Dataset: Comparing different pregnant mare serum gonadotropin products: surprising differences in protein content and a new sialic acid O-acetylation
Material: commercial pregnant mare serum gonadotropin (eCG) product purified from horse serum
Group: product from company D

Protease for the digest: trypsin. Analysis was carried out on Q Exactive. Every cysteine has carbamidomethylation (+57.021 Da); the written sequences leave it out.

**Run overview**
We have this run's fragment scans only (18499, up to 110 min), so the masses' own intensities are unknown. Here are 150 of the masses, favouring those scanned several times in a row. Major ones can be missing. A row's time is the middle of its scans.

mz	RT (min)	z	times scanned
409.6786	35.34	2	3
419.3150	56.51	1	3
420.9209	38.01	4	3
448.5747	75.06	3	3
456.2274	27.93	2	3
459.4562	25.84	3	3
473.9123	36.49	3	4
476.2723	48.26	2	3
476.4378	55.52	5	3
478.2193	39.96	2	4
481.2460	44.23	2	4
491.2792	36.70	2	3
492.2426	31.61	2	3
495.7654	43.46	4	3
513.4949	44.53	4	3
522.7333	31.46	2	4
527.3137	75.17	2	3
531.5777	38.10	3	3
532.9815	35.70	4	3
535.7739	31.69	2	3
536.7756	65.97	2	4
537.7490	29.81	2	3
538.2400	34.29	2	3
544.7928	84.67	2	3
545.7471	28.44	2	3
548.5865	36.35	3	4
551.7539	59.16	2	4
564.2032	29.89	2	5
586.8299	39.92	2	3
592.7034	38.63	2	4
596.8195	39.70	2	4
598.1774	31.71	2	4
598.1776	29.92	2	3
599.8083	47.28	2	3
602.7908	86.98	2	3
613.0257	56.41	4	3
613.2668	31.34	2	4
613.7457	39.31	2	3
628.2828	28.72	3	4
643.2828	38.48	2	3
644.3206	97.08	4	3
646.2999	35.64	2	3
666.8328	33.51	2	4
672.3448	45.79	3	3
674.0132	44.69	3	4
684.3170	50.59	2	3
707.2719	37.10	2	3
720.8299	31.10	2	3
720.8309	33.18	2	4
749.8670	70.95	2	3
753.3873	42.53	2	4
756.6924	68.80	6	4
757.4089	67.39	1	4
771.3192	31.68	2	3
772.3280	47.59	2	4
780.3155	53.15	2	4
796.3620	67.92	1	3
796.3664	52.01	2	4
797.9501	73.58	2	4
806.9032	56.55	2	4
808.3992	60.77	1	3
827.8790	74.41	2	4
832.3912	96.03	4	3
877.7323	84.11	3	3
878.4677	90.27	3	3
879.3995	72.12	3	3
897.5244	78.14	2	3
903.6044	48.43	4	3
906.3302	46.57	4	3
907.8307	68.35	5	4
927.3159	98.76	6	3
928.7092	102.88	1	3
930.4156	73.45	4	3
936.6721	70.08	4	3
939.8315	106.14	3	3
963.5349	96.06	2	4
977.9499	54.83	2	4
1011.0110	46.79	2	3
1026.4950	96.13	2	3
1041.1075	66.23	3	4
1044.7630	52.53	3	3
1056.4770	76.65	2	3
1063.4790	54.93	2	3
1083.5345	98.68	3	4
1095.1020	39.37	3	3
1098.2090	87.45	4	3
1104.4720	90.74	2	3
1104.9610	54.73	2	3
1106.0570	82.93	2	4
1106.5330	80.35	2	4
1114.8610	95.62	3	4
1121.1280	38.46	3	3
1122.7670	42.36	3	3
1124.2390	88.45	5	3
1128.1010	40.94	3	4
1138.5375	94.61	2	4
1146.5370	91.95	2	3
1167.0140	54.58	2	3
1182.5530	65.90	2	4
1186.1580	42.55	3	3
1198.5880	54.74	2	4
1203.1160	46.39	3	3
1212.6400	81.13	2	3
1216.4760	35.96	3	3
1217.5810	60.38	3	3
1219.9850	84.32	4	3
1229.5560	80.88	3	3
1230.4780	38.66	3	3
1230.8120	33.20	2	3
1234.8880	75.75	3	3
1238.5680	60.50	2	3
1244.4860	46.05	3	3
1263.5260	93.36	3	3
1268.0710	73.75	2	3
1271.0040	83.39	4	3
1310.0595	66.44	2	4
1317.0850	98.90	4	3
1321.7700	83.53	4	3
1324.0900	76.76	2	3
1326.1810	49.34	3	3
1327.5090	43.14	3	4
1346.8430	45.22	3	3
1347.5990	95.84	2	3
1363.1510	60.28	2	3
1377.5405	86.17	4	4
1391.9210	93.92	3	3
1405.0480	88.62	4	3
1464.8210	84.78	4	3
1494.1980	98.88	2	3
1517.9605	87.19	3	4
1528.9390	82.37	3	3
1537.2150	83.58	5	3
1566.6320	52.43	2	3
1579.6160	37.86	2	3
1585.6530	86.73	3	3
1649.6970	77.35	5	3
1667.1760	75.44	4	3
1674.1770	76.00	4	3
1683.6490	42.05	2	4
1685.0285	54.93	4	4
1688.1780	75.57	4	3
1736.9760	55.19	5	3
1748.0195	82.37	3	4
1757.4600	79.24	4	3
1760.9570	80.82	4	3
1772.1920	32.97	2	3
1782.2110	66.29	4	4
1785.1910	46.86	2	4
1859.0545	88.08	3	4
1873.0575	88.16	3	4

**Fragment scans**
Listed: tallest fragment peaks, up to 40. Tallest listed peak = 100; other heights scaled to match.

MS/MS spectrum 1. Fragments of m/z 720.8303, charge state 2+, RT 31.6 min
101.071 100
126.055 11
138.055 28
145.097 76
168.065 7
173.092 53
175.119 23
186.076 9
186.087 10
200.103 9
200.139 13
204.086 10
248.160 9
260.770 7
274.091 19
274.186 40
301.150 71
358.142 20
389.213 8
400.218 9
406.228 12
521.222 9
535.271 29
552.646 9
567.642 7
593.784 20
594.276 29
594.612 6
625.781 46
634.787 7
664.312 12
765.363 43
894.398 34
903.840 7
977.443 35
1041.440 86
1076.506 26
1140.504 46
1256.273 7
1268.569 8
Peak labels: {"101.071": "imm Q", "145.097": "a2", "173.092": "b2", "200.103": "int AQ", "248.160": "y2", "301.150": "b3", "400.218": "b4", "406.228": "y4", "521.222": "y9++", "535.271": "y5", "625.781": "y11-H2O++", "634.787": "y11++", "664.312": "y6", "765.363": "y7", "894.398": "y8", "977.443": "y9-CH4SO", "1041.440": "y9", "1076.506": "y10-CH4SO", "1140.504": "y10", "1268.569": "y11"}
Best match: TAQVM[Oxidation]ETEEGTTK
Match probability: 0.99
Protein: Thiol proteinase inhibitor (KNG1, F7C0D9)

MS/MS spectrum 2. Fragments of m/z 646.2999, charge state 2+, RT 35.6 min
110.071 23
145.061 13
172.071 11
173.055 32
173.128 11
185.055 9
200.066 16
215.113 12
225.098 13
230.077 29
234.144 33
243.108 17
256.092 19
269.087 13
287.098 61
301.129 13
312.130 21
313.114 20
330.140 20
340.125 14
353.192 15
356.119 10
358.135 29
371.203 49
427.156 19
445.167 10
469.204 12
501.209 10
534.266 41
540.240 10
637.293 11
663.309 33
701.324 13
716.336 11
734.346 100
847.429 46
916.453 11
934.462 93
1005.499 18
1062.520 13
Peak labels: {"110.071": "imm H", "145.061": "a2", "172.071": "int GGG", "173.055": "b2", "225.098": "int HS", "230.077": "b3", "234.144": "y2", "243.108": "int GGGA", "269.087": "b4-H2O", "287.098": "b4", "301.129": "int YH", "330.140": "a5", "340.125": "b5-H2O", "353.192": "y3-H2O", "358.135": "b5", "371.203": "y3", "427.156": "b6-H2O", "445.167": "b6", "501.209": "int AEYH", "534.266": "y4", "540.240": "b7-H2O", "637.293": "parent-H2O++", "663.309": "y5", "716.336": "y6-H2O", "734.346": "y6", "847.429": "y7", "916.453": "y8-H2O", "934.462": "y8", "1005.499": "y9", "1062.520": "y10"}
Best match: DGGGASLAEYHSK
Match probability: 0.99
Protein: Apolipoprotein A-I (APOA1, A0A9L0RR06)

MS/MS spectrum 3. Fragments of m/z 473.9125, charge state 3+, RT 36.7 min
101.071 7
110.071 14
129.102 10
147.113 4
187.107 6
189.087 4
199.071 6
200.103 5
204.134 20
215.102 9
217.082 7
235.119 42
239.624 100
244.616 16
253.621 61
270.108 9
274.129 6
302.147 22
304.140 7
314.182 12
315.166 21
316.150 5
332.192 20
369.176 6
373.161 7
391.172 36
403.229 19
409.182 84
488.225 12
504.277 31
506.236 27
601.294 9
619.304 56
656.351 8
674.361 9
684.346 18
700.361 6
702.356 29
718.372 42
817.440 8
Peak labels: {"101.071": "imm Q", "110.071": "imm H", "129.102": "y1-H2O", "147.113": "y1", "187.107": "y2-NH3", "189.087": "int DT-CO", "199.071": "int DT-H2O", "200.103": "int AQ", "204.134": "y2", "215.102": "int VD", "217.082": "int DT", "235.119": "b2", "244.616": "b5-H2O++", "253.621": "b5++", "302.147": "b6++", "304.140": "b3-H2O", "314.182": "y3-H2O", "315.166": "y3-NH3", "316.150": "int VDT", "332.192": "y3", "369.176": "int PSSP", "391.172": "b4-H2O", "403.229": "y4", "409.182": "b4", "488.225": "b5-H2O", "504.277": "y5", "506.236": "b5", "601.294": "y6-H2O", "619.304": "y6", "674.361": "a7", "684.346": "b7-H2O", "700.361": "y7-H2O", "702.356": "b7", "718.372": "y7", "817.440": "y8"}
Best match: HPSSPPVVDTAQGK
Match probability: 0.99
Protein: Carboxylic ester hydrolase (LOC100050685, A0A9L0SFT5)

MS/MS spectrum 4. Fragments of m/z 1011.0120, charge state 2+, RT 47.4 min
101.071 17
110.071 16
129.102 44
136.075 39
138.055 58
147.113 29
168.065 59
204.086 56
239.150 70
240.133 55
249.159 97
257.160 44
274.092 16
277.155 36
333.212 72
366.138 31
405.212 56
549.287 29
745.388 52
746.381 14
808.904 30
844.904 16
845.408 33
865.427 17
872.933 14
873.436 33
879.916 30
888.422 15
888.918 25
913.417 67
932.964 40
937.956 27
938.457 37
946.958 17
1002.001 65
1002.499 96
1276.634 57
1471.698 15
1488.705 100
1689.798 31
Peak labels: {"101.071": "imm Q", "129.102": "y1-H2O", "136.075": "imm Y", "147.113": "y1", "249.159": "a2", "257.160": "int QK", "277.155": "b2", "333.212": "y3", "405.212": "b3", "549.287": "y5", "745.388": "b6", "808.904": "y14++", "844.904": "b14++", "845.408": "b14++ isotope", "872.933": "y15++", "879.916": "b15-NH3++", "888.422": "b15++", "888.918": "b15++ isotope", "937.956": "b16++", "938.457": "b16++ isotope", "1002.001": "parent-H2O++", "1002.499": "parent-NH3++", "1276.634": "y11", "1488.705": "y13"}
Best match: YIQKPDNRPCSITDSVK
Match probability: 0.99
Protein: ABI family member 3 binding protein (ABI3BP, A0A3Q2HMS9)

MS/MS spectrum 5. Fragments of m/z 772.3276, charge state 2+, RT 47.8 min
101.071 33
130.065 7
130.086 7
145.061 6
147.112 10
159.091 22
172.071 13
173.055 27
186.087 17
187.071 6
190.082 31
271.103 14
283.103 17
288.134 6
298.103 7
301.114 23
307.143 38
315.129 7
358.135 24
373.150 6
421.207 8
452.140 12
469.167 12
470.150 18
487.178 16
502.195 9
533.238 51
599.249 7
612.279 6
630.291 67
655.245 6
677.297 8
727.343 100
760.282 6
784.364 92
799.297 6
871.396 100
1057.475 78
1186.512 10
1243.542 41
Peak labels: {"101.071": "imm Q", "130.086": "y1-NH3", "145.061": "a2", "147.112": "y1", "159.091": "imm W", "173.055": "b2", "186.087": "int GQ", "187.071": "int GE", "283.103": "b3-H2O", "301.114": "b3", "307.143": "y2", "315.129": "int QGE", "358.135": "b4", "373.150": "int GEW", "421.207": "int PPPE", "469.167": "b5-H2O", "470.150": "b5-NH3", "487.178": "b5", "533.238": "y4", "612.279": "y5-H2O", "630.291": "y5", "655.245": "b6-H2O", "677.297": "y12-H2O++", "727.343": "y6", "760.282": "b7", "784.364": "y7", "799.297": "b8-H2O", "871.396": "y8", "1057.475": "y9", "1186.512": "y10", "1243.542": "y11"}
Best match: DGQGEWSGPPPECK
Match probability: 0.99
Protein: Sushi domain-containing protein (A0A3Q2HSL5)

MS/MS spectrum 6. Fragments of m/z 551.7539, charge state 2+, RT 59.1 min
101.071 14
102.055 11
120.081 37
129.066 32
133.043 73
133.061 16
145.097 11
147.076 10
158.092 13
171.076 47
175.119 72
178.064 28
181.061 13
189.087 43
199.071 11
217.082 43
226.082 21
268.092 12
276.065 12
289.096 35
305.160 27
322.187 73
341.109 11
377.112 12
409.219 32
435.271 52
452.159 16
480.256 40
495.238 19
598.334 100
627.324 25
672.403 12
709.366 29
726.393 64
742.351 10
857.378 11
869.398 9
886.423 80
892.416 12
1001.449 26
Peak labels: {"101.071": "imm Q", "120.081": "imm F", "133.043": "imm C(cam)", "158.092": "y1-NH3", "175.119": "y1", "189.087": "a2", "199.071": "b2-H2O", "217.082": "b2", "276.065": "int DC", "289.096": "int CQ", "305.160": "y2-NH3", "322.187": "y2", "377.112": "b3", "435.271": "y3", "452.159": "int CQY", "598.334": "y4", "709.366": "y5-NH3", "726.393": "y5", "869.398": "y6-NH3", "886.423": "y6", "1001.449": "y7"}
Best match: TDCQYIFR
Match probability: 0.99
Protein: CD7 molecule (CD7, A0A5F5PY79)

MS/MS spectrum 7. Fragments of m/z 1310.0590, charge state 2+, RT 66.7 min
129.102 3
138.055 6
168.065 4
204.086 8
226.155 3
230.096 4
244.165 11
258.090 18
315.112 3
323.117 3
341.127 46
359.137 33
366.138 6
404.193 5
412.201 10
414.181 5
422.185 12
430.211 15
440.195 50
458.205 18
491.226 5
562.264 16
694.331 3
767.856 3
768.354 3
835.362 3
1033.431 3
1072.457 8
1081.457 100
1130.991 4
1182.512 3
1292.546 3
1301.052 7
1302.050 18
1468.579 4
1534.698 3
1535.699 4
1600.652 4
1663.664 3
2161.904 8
Peak labels: {"129.102": "y1-H2O", "226.155": "y2-H2O", "230.096": "a2", "244.165": "y2", "258.090": "b2", "341.127": "b3-H2O", "359.137": "b3", "404.193": "y3", "430.211": "a4", "440.195": "b4-H2O", "458.205": "b4", "491.226": "y4", "562.264": "y5", "835.362": "y8", "1072.457": "y20-H2O++", "1081.457": "y20++", "1130.991": "y21++", "1301.052": "parent-H2O++", "1468.579": "y13", "2161.904": "y20"}
Best match: CPTVPPGTFGHCAELCTGDASCPK
Match probability: 0.90
Protein: WAP domain-containing protein (A0A3Q2I543)

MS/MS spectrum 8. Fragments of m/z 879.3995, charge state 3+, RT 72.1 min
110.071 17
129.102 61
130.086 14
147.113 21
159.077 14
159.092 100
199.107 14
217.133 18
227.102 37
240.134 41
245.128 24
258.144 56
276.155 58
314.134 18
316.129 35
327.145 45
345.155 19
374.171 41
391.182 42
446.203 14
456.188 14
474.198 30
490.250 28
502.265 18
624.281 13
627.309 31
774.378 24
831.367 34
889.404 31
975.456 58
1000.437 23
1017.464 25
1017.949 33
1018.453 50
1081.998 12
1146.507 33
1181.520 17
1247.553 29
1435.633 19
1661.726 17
Peak labels: {"110.071": "imm H", "129.102": "y1-H2O", "130.086": "y1-NH3", "147.113": "y1", "159.077": "b2", "159.092": "imm W", "199.107": "int EP-CO", "217.133": "int PF-CO", "227.102": "int EP", "245.128": "int PF", "258.144": "y2-H2O", "276.155": "y2", "314.134": "int PES", "316.129": "int WE", "327.145": "b3-H2O", "345.155": "b3", "374.171": "int PFE", "391.182": "y3", "446.203": "a4", "456.188": "b4-H2O", "474.198": "b4", "490.250": "y4", "502.265": "int EKPF", "624.281": "y10++", "627.309": "y5", "774.378": "y6", "831.367": "y14++", "889.404": "y7", "975.456": "b8", "1000.437": "y8-NH3", "1017.464": "y8", "1017.949": "y17++", "1018.453": "y17++ isotope", "1081.998": "y18++", "1146.507": "y9", "1247.553": "y10", "1435.633": "y12", "1661.726": "y14"}
Best match: GTWEKPFEPESTTEQDFHVDEK
Match probability: 0.99
Protein: a variant or close relative of Serpin family A member 1 (SERPINA1, F7CYP1)

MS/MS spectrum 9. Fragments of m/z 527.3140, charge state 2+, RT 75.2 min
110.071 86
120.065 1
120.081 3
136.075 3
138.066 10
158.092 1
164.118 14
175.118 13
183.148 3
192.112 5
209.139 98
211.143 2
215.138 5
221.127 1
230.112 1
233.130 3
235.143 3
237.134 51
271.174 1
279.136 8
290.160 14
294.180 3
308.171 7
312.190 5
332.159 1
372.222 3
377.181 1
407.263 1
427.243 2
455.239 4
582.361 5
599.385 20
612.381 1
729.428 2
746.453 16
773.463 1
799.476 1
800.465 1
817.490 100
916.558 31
Peak labels: {"110.071": "imm H", "120.081": "imm F", "158.092": "y1-NH3", "175.118": "y1", "183.148": "int PL-CO", "209.139": "a2", "211.143": "int PL", "215.138": "int LT", "237.134": "b2", "271.174": "y2-NH3", "290.160": "b3-H2O", "294.180": "int PLT-H2O", "308.171": "b3", "312.190": "int PLT", "372.222": "y3-NH3", "427.243": "a4", "455.239": "b4", "582.361": "y5-NH3", "599.385": "y5", "729.428": "y6-NH3", "746.453": "y6", "799.476": "y7-H2O", "800.465": "y7-NH3", "817.490": "y7", "916.558": "y8"}
Best match: HVAFPLTIR
Match probability: 0.99
Protein: Protein C receptor (PROCR, A0A9L0SPZ1)

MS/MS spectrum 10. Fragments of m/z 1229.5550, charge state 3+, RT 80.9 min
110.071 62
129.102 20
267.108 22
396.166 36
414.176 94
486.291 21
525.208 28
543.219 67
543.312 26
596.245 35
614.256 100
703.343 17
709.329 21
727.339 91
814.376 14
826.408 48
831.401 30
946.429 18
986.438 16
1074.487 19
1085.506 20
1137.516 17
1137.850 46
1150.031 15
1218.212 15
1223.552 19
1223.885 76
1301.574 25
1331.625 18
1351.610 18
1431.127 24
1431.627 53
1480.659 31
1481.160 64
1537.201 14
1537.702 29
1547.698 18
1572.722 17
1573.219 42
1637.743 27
Peak labels: {"110.071": "imm H", "129.102": "y1-H2O", "267.108": "int HE", "396.166": "b3-H2O", "414.176": "b3", "486.291": "y4", "525.208": "b4-H2O", "543.219": "b4", "543.312": "y5", "596.245": "b5-H2O", "614.256": "b5", "703.343": "y6", "709.329": "b6-H2O", "727.339": "b6", "814.376": "y7-NH3", "826.408": "b7", "831.401": "y7", "946.429": "y8", "986.438": "b8", "1074.487": "y9", "1085.506": "b9", "1137.516": "y29+++", "1137.850": "y29+++ isotope", "1150.031": "y19++", "1223.552": "parent-H2O+++", "1223.885": "parent-NH3+++", "1301.574": "y22++", "1331.625": "y11", "1431.127": "y24++", "1431.627": "y24++ isotope", "1480.659": "y25++", "1481.160": "y25++ isotope", "1537.201": "y26++", "1537.702": "y26++ isotope", "1547.698": "y13", "1572.722": "y27++", "1573.219": "y27++ isotope"}
Best match: EFHEAIVCVGMDKSEIMYTDEKQDQCGPLEK
Match probability: 0.99
Protein: Lipocalin/cytosolic fatty-acid binding domain-containing protein (LOC100050100, A0A9L0RPN5)

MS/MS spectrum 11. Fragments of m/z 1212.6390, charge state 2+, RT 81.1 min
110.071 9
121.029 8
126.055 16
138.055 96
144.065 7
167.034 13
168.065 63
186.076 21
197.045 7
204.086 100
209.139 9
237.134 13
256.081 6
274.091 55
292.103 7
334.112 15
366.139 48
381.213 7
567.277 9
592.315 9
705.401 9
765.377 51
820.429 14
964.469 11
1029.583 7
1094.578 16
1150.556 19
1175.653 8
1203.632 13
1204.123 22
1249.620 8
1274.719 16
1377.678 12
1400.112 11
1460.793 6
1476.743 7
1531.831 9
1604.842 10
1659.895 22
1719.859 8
Peak labels: {"110.071": "imm H", "209.139": "a2", "237.134": "b2", "381.213": "y3", "567.277": "y5", "592.315": "b5", "705.401": "b6", "765.377": "y7", "820.429": "b7", "964.469": "y9", "1029.583": "b9-H2O", "1094.578": "y19++", "1150.556": "y10", "1175.653": "b10", "1203.632": "parent-H2O++", "1204.123": "parent-NH3++", "1249.620": "y11", "1274.719": "b11", "1377.678": "y12", "1460.793": "b12", "1476.743": "y13", "1531.831": "b13", "1604.842": "y14", "1659.895": "b14", "1719.859": "y15"}
Best match: HVLNQIDKVQVWAQPTGESFK
Match probability: 0.99
Protein: Alpha-2-HS-glycoprotein (AHSG, A0A5F5Q0V8)

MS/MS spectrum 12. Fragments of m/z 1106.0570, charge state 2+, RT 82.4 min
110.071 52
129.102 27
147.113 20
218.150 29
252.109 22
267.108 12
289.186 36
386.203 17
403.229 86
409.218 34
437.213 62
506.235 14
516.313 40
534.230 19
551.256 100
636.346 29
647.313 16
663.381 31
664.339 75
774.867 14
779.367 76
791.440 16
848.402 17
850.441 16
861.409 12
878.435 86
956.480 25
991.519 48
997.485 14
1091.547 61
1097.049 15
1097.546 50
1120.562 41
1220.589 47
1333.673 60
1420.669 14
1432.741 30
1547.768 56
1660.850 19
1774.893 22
Peak labels: {"110.071": "imm H", "129.102": "y1-H2O", "147.113": "y1", "218.150": "y2", "252.109": "int HN", "267.108": "int EH", "289.186": "y3", "386.203": "y4-NH3", "403.229": "y4", "409.218": "a4", "437.213": "b4", "516.313": "y5", "534.230": "b5-NH3", "551.256": "b5", "636.346": "a6", "647.313": "b6-NH3", "663.381": "y6", "664.339": "b6", "774.867": "b14++", "779.367": "b7", "791.440": "y7", "848.402": "b15++", "850.441": "a8", "861.409": "b8-NH3", "878.435": "b8", "956.480": "y17++", "991.519": "b9", "997.485": "b18++", "1091.547": "y10", "1097.049": "parent-H2O++", "1097.546": "parent-NH3++", "1120.562": "b10", "1220.589": "y11", "1333.673": "y12", "1420.669": "b13", "1432.741": "y13", "1547.768": "y14", "1660.850": "y15", "1774.893": "y16"}
Best match: LGEHNIDVLEGNEQFINAAK
Match probability: 0.99
Protein: Trypsin (P00761, Sus scrofa), a common contaminant

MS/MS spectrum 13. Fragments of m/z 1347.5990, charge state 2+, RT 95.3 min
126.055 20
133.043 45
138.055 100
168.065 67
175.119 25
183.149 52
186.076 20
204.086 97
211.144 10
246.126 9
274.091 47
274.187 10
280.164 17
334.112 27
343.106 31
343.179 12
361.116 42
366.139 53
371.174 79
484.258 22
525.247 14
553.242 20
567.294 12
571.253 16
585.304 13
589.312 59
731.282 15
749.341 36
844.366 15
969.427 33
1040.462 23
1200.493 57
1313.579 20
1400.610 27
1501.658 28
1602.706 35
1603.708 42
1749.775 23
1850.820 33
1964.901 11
Peak labels: {"133.043": "imm C(cam)", "175.119": "y1", "183.149": "int PI-CO", "211.144": "int PI", "274.187": "y2", "343.106": "b3-H2O", "361.116": "b3", "371.174": "int CPI", "484.258": "int PICI", "553.242": "b5-H2O", "571.253": "b5", "585.304": "int PICIT", "589.312": "y5", "731.282": "b6", "749.341": "y6", "844.366": "b7", "969.427": "y8", "1040.462": "y9", "1200.493": "y10", "1313.579": "y11", "1400.610": "y12", "1501.658": "y13", "1602.706": "y14", "1603.708": "y14 isotope", "1749.775": "y15", "1850.820": "y16"}
Best match: EACPICITFTTSICAGYCPSMVR
Match probability: 0.99
Protein: Lutropin/choriogonadotropin subunit beta (LHB, P08751)

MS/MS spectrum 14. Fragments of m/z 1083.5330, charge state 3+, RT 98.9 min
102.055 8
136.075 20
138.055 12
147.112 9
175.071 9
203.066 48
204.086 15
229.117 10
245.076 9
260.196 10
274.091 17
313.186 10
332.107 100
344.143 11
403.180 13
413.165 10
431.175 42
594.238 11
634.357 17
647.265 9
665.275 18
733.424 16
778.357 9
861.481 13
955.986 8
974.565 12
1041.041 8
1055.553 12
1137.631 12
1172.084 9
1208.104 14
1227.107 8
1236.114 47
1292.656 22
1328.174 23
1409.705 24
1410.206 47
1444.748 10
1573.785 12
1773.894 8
Peak labels: {"102.055": "imm E", "136.075": "imm Y", "147.112": "y1", "175.071": "a2", "203.066": "b2", "229.117": "int EV", "245.076": "int DE", "260.196": "y2", "313.186": "int ALGA", "332.107": "b3", "344.143": "int DEV", "403.180": "a4", "413.165": "b4-H2O", "431.175": "b4", "594.238": "b5", "634.357": "y5", "647.265": "b6-H2O", "665.275": "b6", "733.424": "y6", "778.357": "b7", "861.481": "y7", "955.986": "y16++", "974.565": "y8", "1041.041": "y18++", "1137.631": "y9", "1172.084": "y20++", "1227.107": "y22-H2O++", "1236.114": "y22++", "1292.656": "y23++", "1328.174": "y24++", "1409.705": "y25++", "1410.206": "y25++ isotope", "1444.748": "y12", "1573.785": "y13", "1773.894": "y15"}
Best match: SDEVYALGAFDGLHTVEGSYYLQVCTLLK
Match probability: 0.99
Protein: Pantetheinase (VNN1, F6Z129)

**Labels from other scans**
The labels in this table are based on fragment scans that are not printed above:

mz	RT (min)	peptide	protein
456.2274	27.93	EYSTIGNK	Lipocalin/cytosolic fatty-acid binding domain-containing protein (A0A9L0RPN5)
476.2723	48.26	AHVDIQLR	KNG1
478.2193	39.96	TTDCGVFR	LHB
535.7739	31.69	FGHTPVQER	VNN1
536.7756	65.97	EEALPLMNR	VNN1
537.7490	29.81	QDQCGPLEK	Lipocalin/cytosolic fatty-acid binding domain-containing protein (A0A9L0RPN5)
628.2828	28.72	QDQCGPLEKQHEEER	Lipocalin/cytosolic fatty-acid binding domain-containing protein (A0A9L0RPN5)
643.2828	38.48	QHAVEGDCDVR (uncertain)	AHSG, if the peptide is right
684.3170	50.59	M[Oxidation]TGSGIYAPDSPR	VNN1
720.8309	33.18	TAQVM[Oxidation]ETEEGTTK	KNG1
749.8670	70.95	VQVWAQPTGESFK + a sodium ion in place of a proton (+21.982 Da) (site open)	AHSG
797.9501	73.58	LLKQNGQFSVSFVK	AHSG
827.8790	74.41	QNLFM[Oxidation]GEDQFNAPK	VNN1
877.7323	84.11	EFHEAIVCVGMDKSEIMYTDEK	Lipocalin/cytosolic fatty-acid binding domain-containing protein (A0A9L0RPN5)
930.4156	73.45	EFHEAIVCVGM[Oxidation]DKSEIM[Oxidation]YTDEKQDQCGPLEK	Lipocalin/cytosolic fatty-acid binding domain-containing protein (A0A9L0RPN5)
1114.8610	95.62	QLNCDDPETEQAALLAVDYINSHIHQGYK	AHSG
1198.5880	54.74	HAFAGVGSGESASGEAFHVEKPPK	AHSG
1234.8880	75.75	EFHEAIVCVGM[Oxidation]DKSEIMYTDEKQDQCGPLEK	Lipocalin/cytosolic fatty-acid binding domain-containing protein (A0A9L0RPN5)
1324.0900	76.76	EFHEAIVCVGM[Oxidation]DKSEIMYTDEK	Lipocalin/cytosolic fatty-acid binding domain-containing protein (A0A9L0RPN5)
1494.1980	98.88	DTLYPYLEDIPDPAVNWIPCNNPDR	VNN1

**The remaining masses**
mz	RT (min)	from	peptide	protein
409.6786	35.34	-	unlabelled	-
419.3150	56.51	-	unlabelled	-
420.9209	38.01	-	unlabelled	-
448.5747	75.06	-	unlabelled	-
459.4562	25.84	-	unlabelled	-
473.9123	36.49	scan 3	HPSSPPVVDTAQGK	Carboxylic ester hydrolase (A0A9L0SFT5)
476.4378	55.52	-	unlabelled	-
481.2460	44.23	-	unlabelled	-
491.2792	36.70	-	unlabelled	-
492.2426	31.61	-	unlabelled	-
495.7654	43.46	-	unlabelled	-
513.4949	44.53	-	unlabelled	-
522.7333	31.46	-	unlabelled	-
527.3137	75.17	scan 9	HVAFPLTIR	PROCR
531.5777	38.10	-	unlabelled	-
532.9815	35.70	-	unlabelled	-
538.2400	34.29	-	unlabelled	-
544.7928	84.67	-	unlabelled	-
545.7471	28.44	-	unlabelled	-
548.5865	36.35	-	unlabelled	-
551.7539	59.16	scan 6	TDCQYIFR	CD7
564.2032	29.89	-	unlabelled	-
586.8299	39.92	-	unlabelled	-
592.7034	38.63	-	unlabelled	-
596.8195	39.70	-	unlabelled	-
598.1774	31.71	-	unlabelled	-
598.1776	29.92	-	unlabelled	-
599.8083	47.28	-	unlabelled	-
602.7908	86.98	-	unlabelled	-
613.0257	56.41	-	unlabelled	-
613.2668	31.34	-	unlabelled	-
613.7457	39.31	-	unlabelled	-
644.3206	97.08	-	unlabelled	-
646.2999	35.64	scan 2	DGGGASLAEYHSK	APOA1
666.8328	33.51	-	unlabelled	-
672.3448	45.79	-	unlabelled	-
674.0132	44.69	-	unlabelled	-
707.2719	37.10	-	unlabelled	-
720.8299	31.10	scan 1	TAQVM[Oxidation]ETEEGTTK	KNG1
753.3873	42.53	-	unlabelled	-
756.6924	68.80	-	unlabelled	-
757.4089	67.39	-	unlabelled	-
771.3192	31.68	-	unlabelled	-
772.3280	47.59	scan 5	DGQGEWSGPPPECK	Sushi domain-containing protein (A0A3Q2HSL5)
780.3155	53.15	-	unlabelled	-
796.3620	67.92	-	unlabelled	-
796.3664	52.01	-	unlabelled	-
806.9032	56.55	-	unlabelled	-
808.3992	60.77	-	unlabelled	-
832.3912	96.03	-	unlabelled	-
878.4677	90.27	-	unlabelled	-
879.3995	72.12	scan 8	GTWEKPFEPESTTEQDFHVDEK	a variant or close relative of SERPINA1
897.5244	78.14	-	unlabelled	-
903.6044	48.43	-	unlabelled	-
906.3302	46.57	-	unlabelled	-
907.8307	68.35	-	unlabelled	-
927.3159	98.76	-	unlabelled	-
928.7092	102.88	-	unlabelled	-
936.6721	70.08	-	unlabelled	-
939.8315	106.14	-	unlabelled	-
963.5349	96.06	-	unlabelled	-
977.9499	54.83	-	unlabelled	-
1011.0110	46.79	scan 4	YIQKPDNRPCSITDSVK	ABI3BP
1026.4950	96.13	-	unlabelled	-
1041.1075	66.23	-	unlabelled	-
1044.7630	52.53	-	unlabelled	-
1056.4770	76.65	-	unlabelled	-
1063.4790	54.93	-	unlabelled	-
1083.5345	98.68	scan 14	SDEVYALGAFDGLHTVEGSYYLQVCTLLK	VNN1
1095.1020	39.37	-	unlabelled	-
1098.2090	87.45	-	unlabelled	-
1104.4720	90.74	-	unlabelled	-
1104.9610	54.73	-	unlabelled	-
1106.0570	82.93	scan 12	LGEHNIDVLEGNEQFINAAK	Trypsin (P00761) of Sus scrofa, a contaminant
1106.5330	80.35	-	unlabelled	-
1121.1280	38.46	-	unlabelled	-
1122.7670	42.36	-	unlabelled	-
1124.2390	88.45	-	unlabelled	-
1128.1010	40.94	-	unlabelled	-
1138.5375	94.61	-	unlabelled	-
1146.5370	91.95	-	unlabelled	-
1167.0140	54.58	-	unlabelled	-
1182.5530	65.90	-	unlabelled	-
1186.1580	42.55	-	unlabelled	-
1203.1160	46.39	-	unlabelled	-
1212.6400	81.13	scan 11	HVLNQIDKVQVWAQPTGESFK	AHSG
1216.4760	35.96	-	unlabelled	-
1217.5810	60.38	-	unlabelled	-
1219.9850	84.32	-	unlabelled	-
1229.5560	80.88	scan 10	EFHEAIVCVGMDKSEIMYTDEKQDQCGPLEK	Lipocalin/cytosolic fatty-acid binding domain-containing protein (A0A9L0RPN5)
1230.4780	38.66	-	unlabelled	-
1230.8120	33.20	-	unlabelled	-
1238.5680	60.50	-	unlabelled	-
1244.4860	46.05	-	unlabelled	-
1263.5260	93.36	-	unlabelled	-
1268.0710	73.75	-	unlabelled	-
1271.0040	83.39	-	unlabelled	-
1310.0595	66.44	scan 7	CPTVPPGTFGHCAELCTGDASCPK	WAP domain-containing protein (A0A3Q2I543)
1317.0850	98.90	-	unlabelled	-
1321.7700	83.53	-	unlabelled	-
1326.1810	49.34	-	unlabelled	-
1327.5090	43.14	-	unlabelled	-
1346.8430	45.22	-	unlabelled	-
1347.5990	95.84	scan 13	EACPICITFTTSICAGYCPSMVR	LHB
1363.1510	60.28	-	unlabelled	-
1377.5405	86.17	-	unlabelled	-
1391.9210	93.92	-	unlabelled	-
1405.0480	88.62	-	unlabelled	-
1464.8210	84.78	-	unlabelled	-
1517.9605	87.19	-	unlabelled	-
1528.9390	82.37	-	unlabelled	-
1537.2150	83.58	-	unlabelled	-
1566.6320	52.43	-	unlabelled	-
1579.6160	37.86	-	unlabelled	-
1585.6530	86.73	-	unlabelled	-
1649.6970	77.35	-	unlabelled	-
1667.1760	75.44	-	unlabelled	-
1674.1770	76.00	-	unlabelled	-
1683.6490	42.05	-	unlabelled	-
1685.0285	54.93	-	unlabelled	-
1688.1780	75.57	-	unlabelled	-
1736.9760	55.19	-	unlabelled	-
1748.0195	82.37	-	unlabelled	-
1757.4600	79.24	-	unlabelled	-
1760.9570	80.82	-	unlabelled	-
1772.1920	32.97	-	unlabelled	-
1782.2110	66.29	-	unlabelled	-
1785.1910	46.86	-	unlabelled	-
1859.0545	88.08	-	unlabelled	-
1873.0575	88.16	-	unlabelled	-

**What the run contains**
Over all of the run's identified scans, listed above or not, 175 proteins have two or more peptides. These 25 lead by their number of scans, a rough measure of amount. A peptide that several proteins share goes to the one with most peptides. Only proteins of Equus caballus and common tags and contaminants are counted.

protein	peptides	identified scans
Lipocalin/cytosolic fatty-acid binding domain-containing protein (LOC100050100, A0A9L0RPN5)	61	863
Alpha-2-HS-glycoprotein (AHSG, A0A5F5Q0V8)	103	709
Pantetheinase (VNN1, F6Z129)	31	251
Serpin family A member 1 (SERPINA1, F7CYP1)	54	134
Fibrinogen alpha chain (FGA, A0A3Q2HTG2)	44	96
Maltase-glucoamylase (MGAM, A0A3Q2LDB5)	50	73
Lutropin/choriogonadotropin subunit beta (LHB, P08751)	10	65
Trypsin (P00761, Sus scrofa), a common contaminant	20	50
Alpha-1-B glycoprotein (A1BG, F6VJR6)	26	45
Glycoprotein hormones alpha chain (CGA, P01220)	8	45
Histidine-rich glycoprotein (hrg, A0A915VF08)	25	43
Albumin (ALB, P35747)	33	40
Alpha-2-macroglobulin (A2M, F6RI47)	33	40
Thiol proteinase inhibitor (KNG1, F7C0D9)	16	40
Selectin L (SELL, F7E0Z9)	15	40
Leucine rich alpha-2-glycoprotein 1 (LRG1, A0A9L0T558)	19	39
Carboxylic ester hydrolase (LOC100050685, A0A9L0SFT5)	16	38
Sushi domain-containing protein (A0A3Q2HSL5)	17	35
Serotransferrin (TF, P27425)	25	33
Beta-2-glycoprotein 1 (APOH, F6Z041)	18	33
Haptoglobin (LOC100067869, F6XWM5)	22	32
Macrophage colony-stimulating factor 1 receptor (CSF1R, A0A9L0S2G1)	14	32
Plexin domain containing 2 (PLXDC2, F6QFQ3)	18	27
Hemoglobin subunit alpha (HBA, P01958)	15	27
Hemopexin (HPX, F6X1I8)	15	26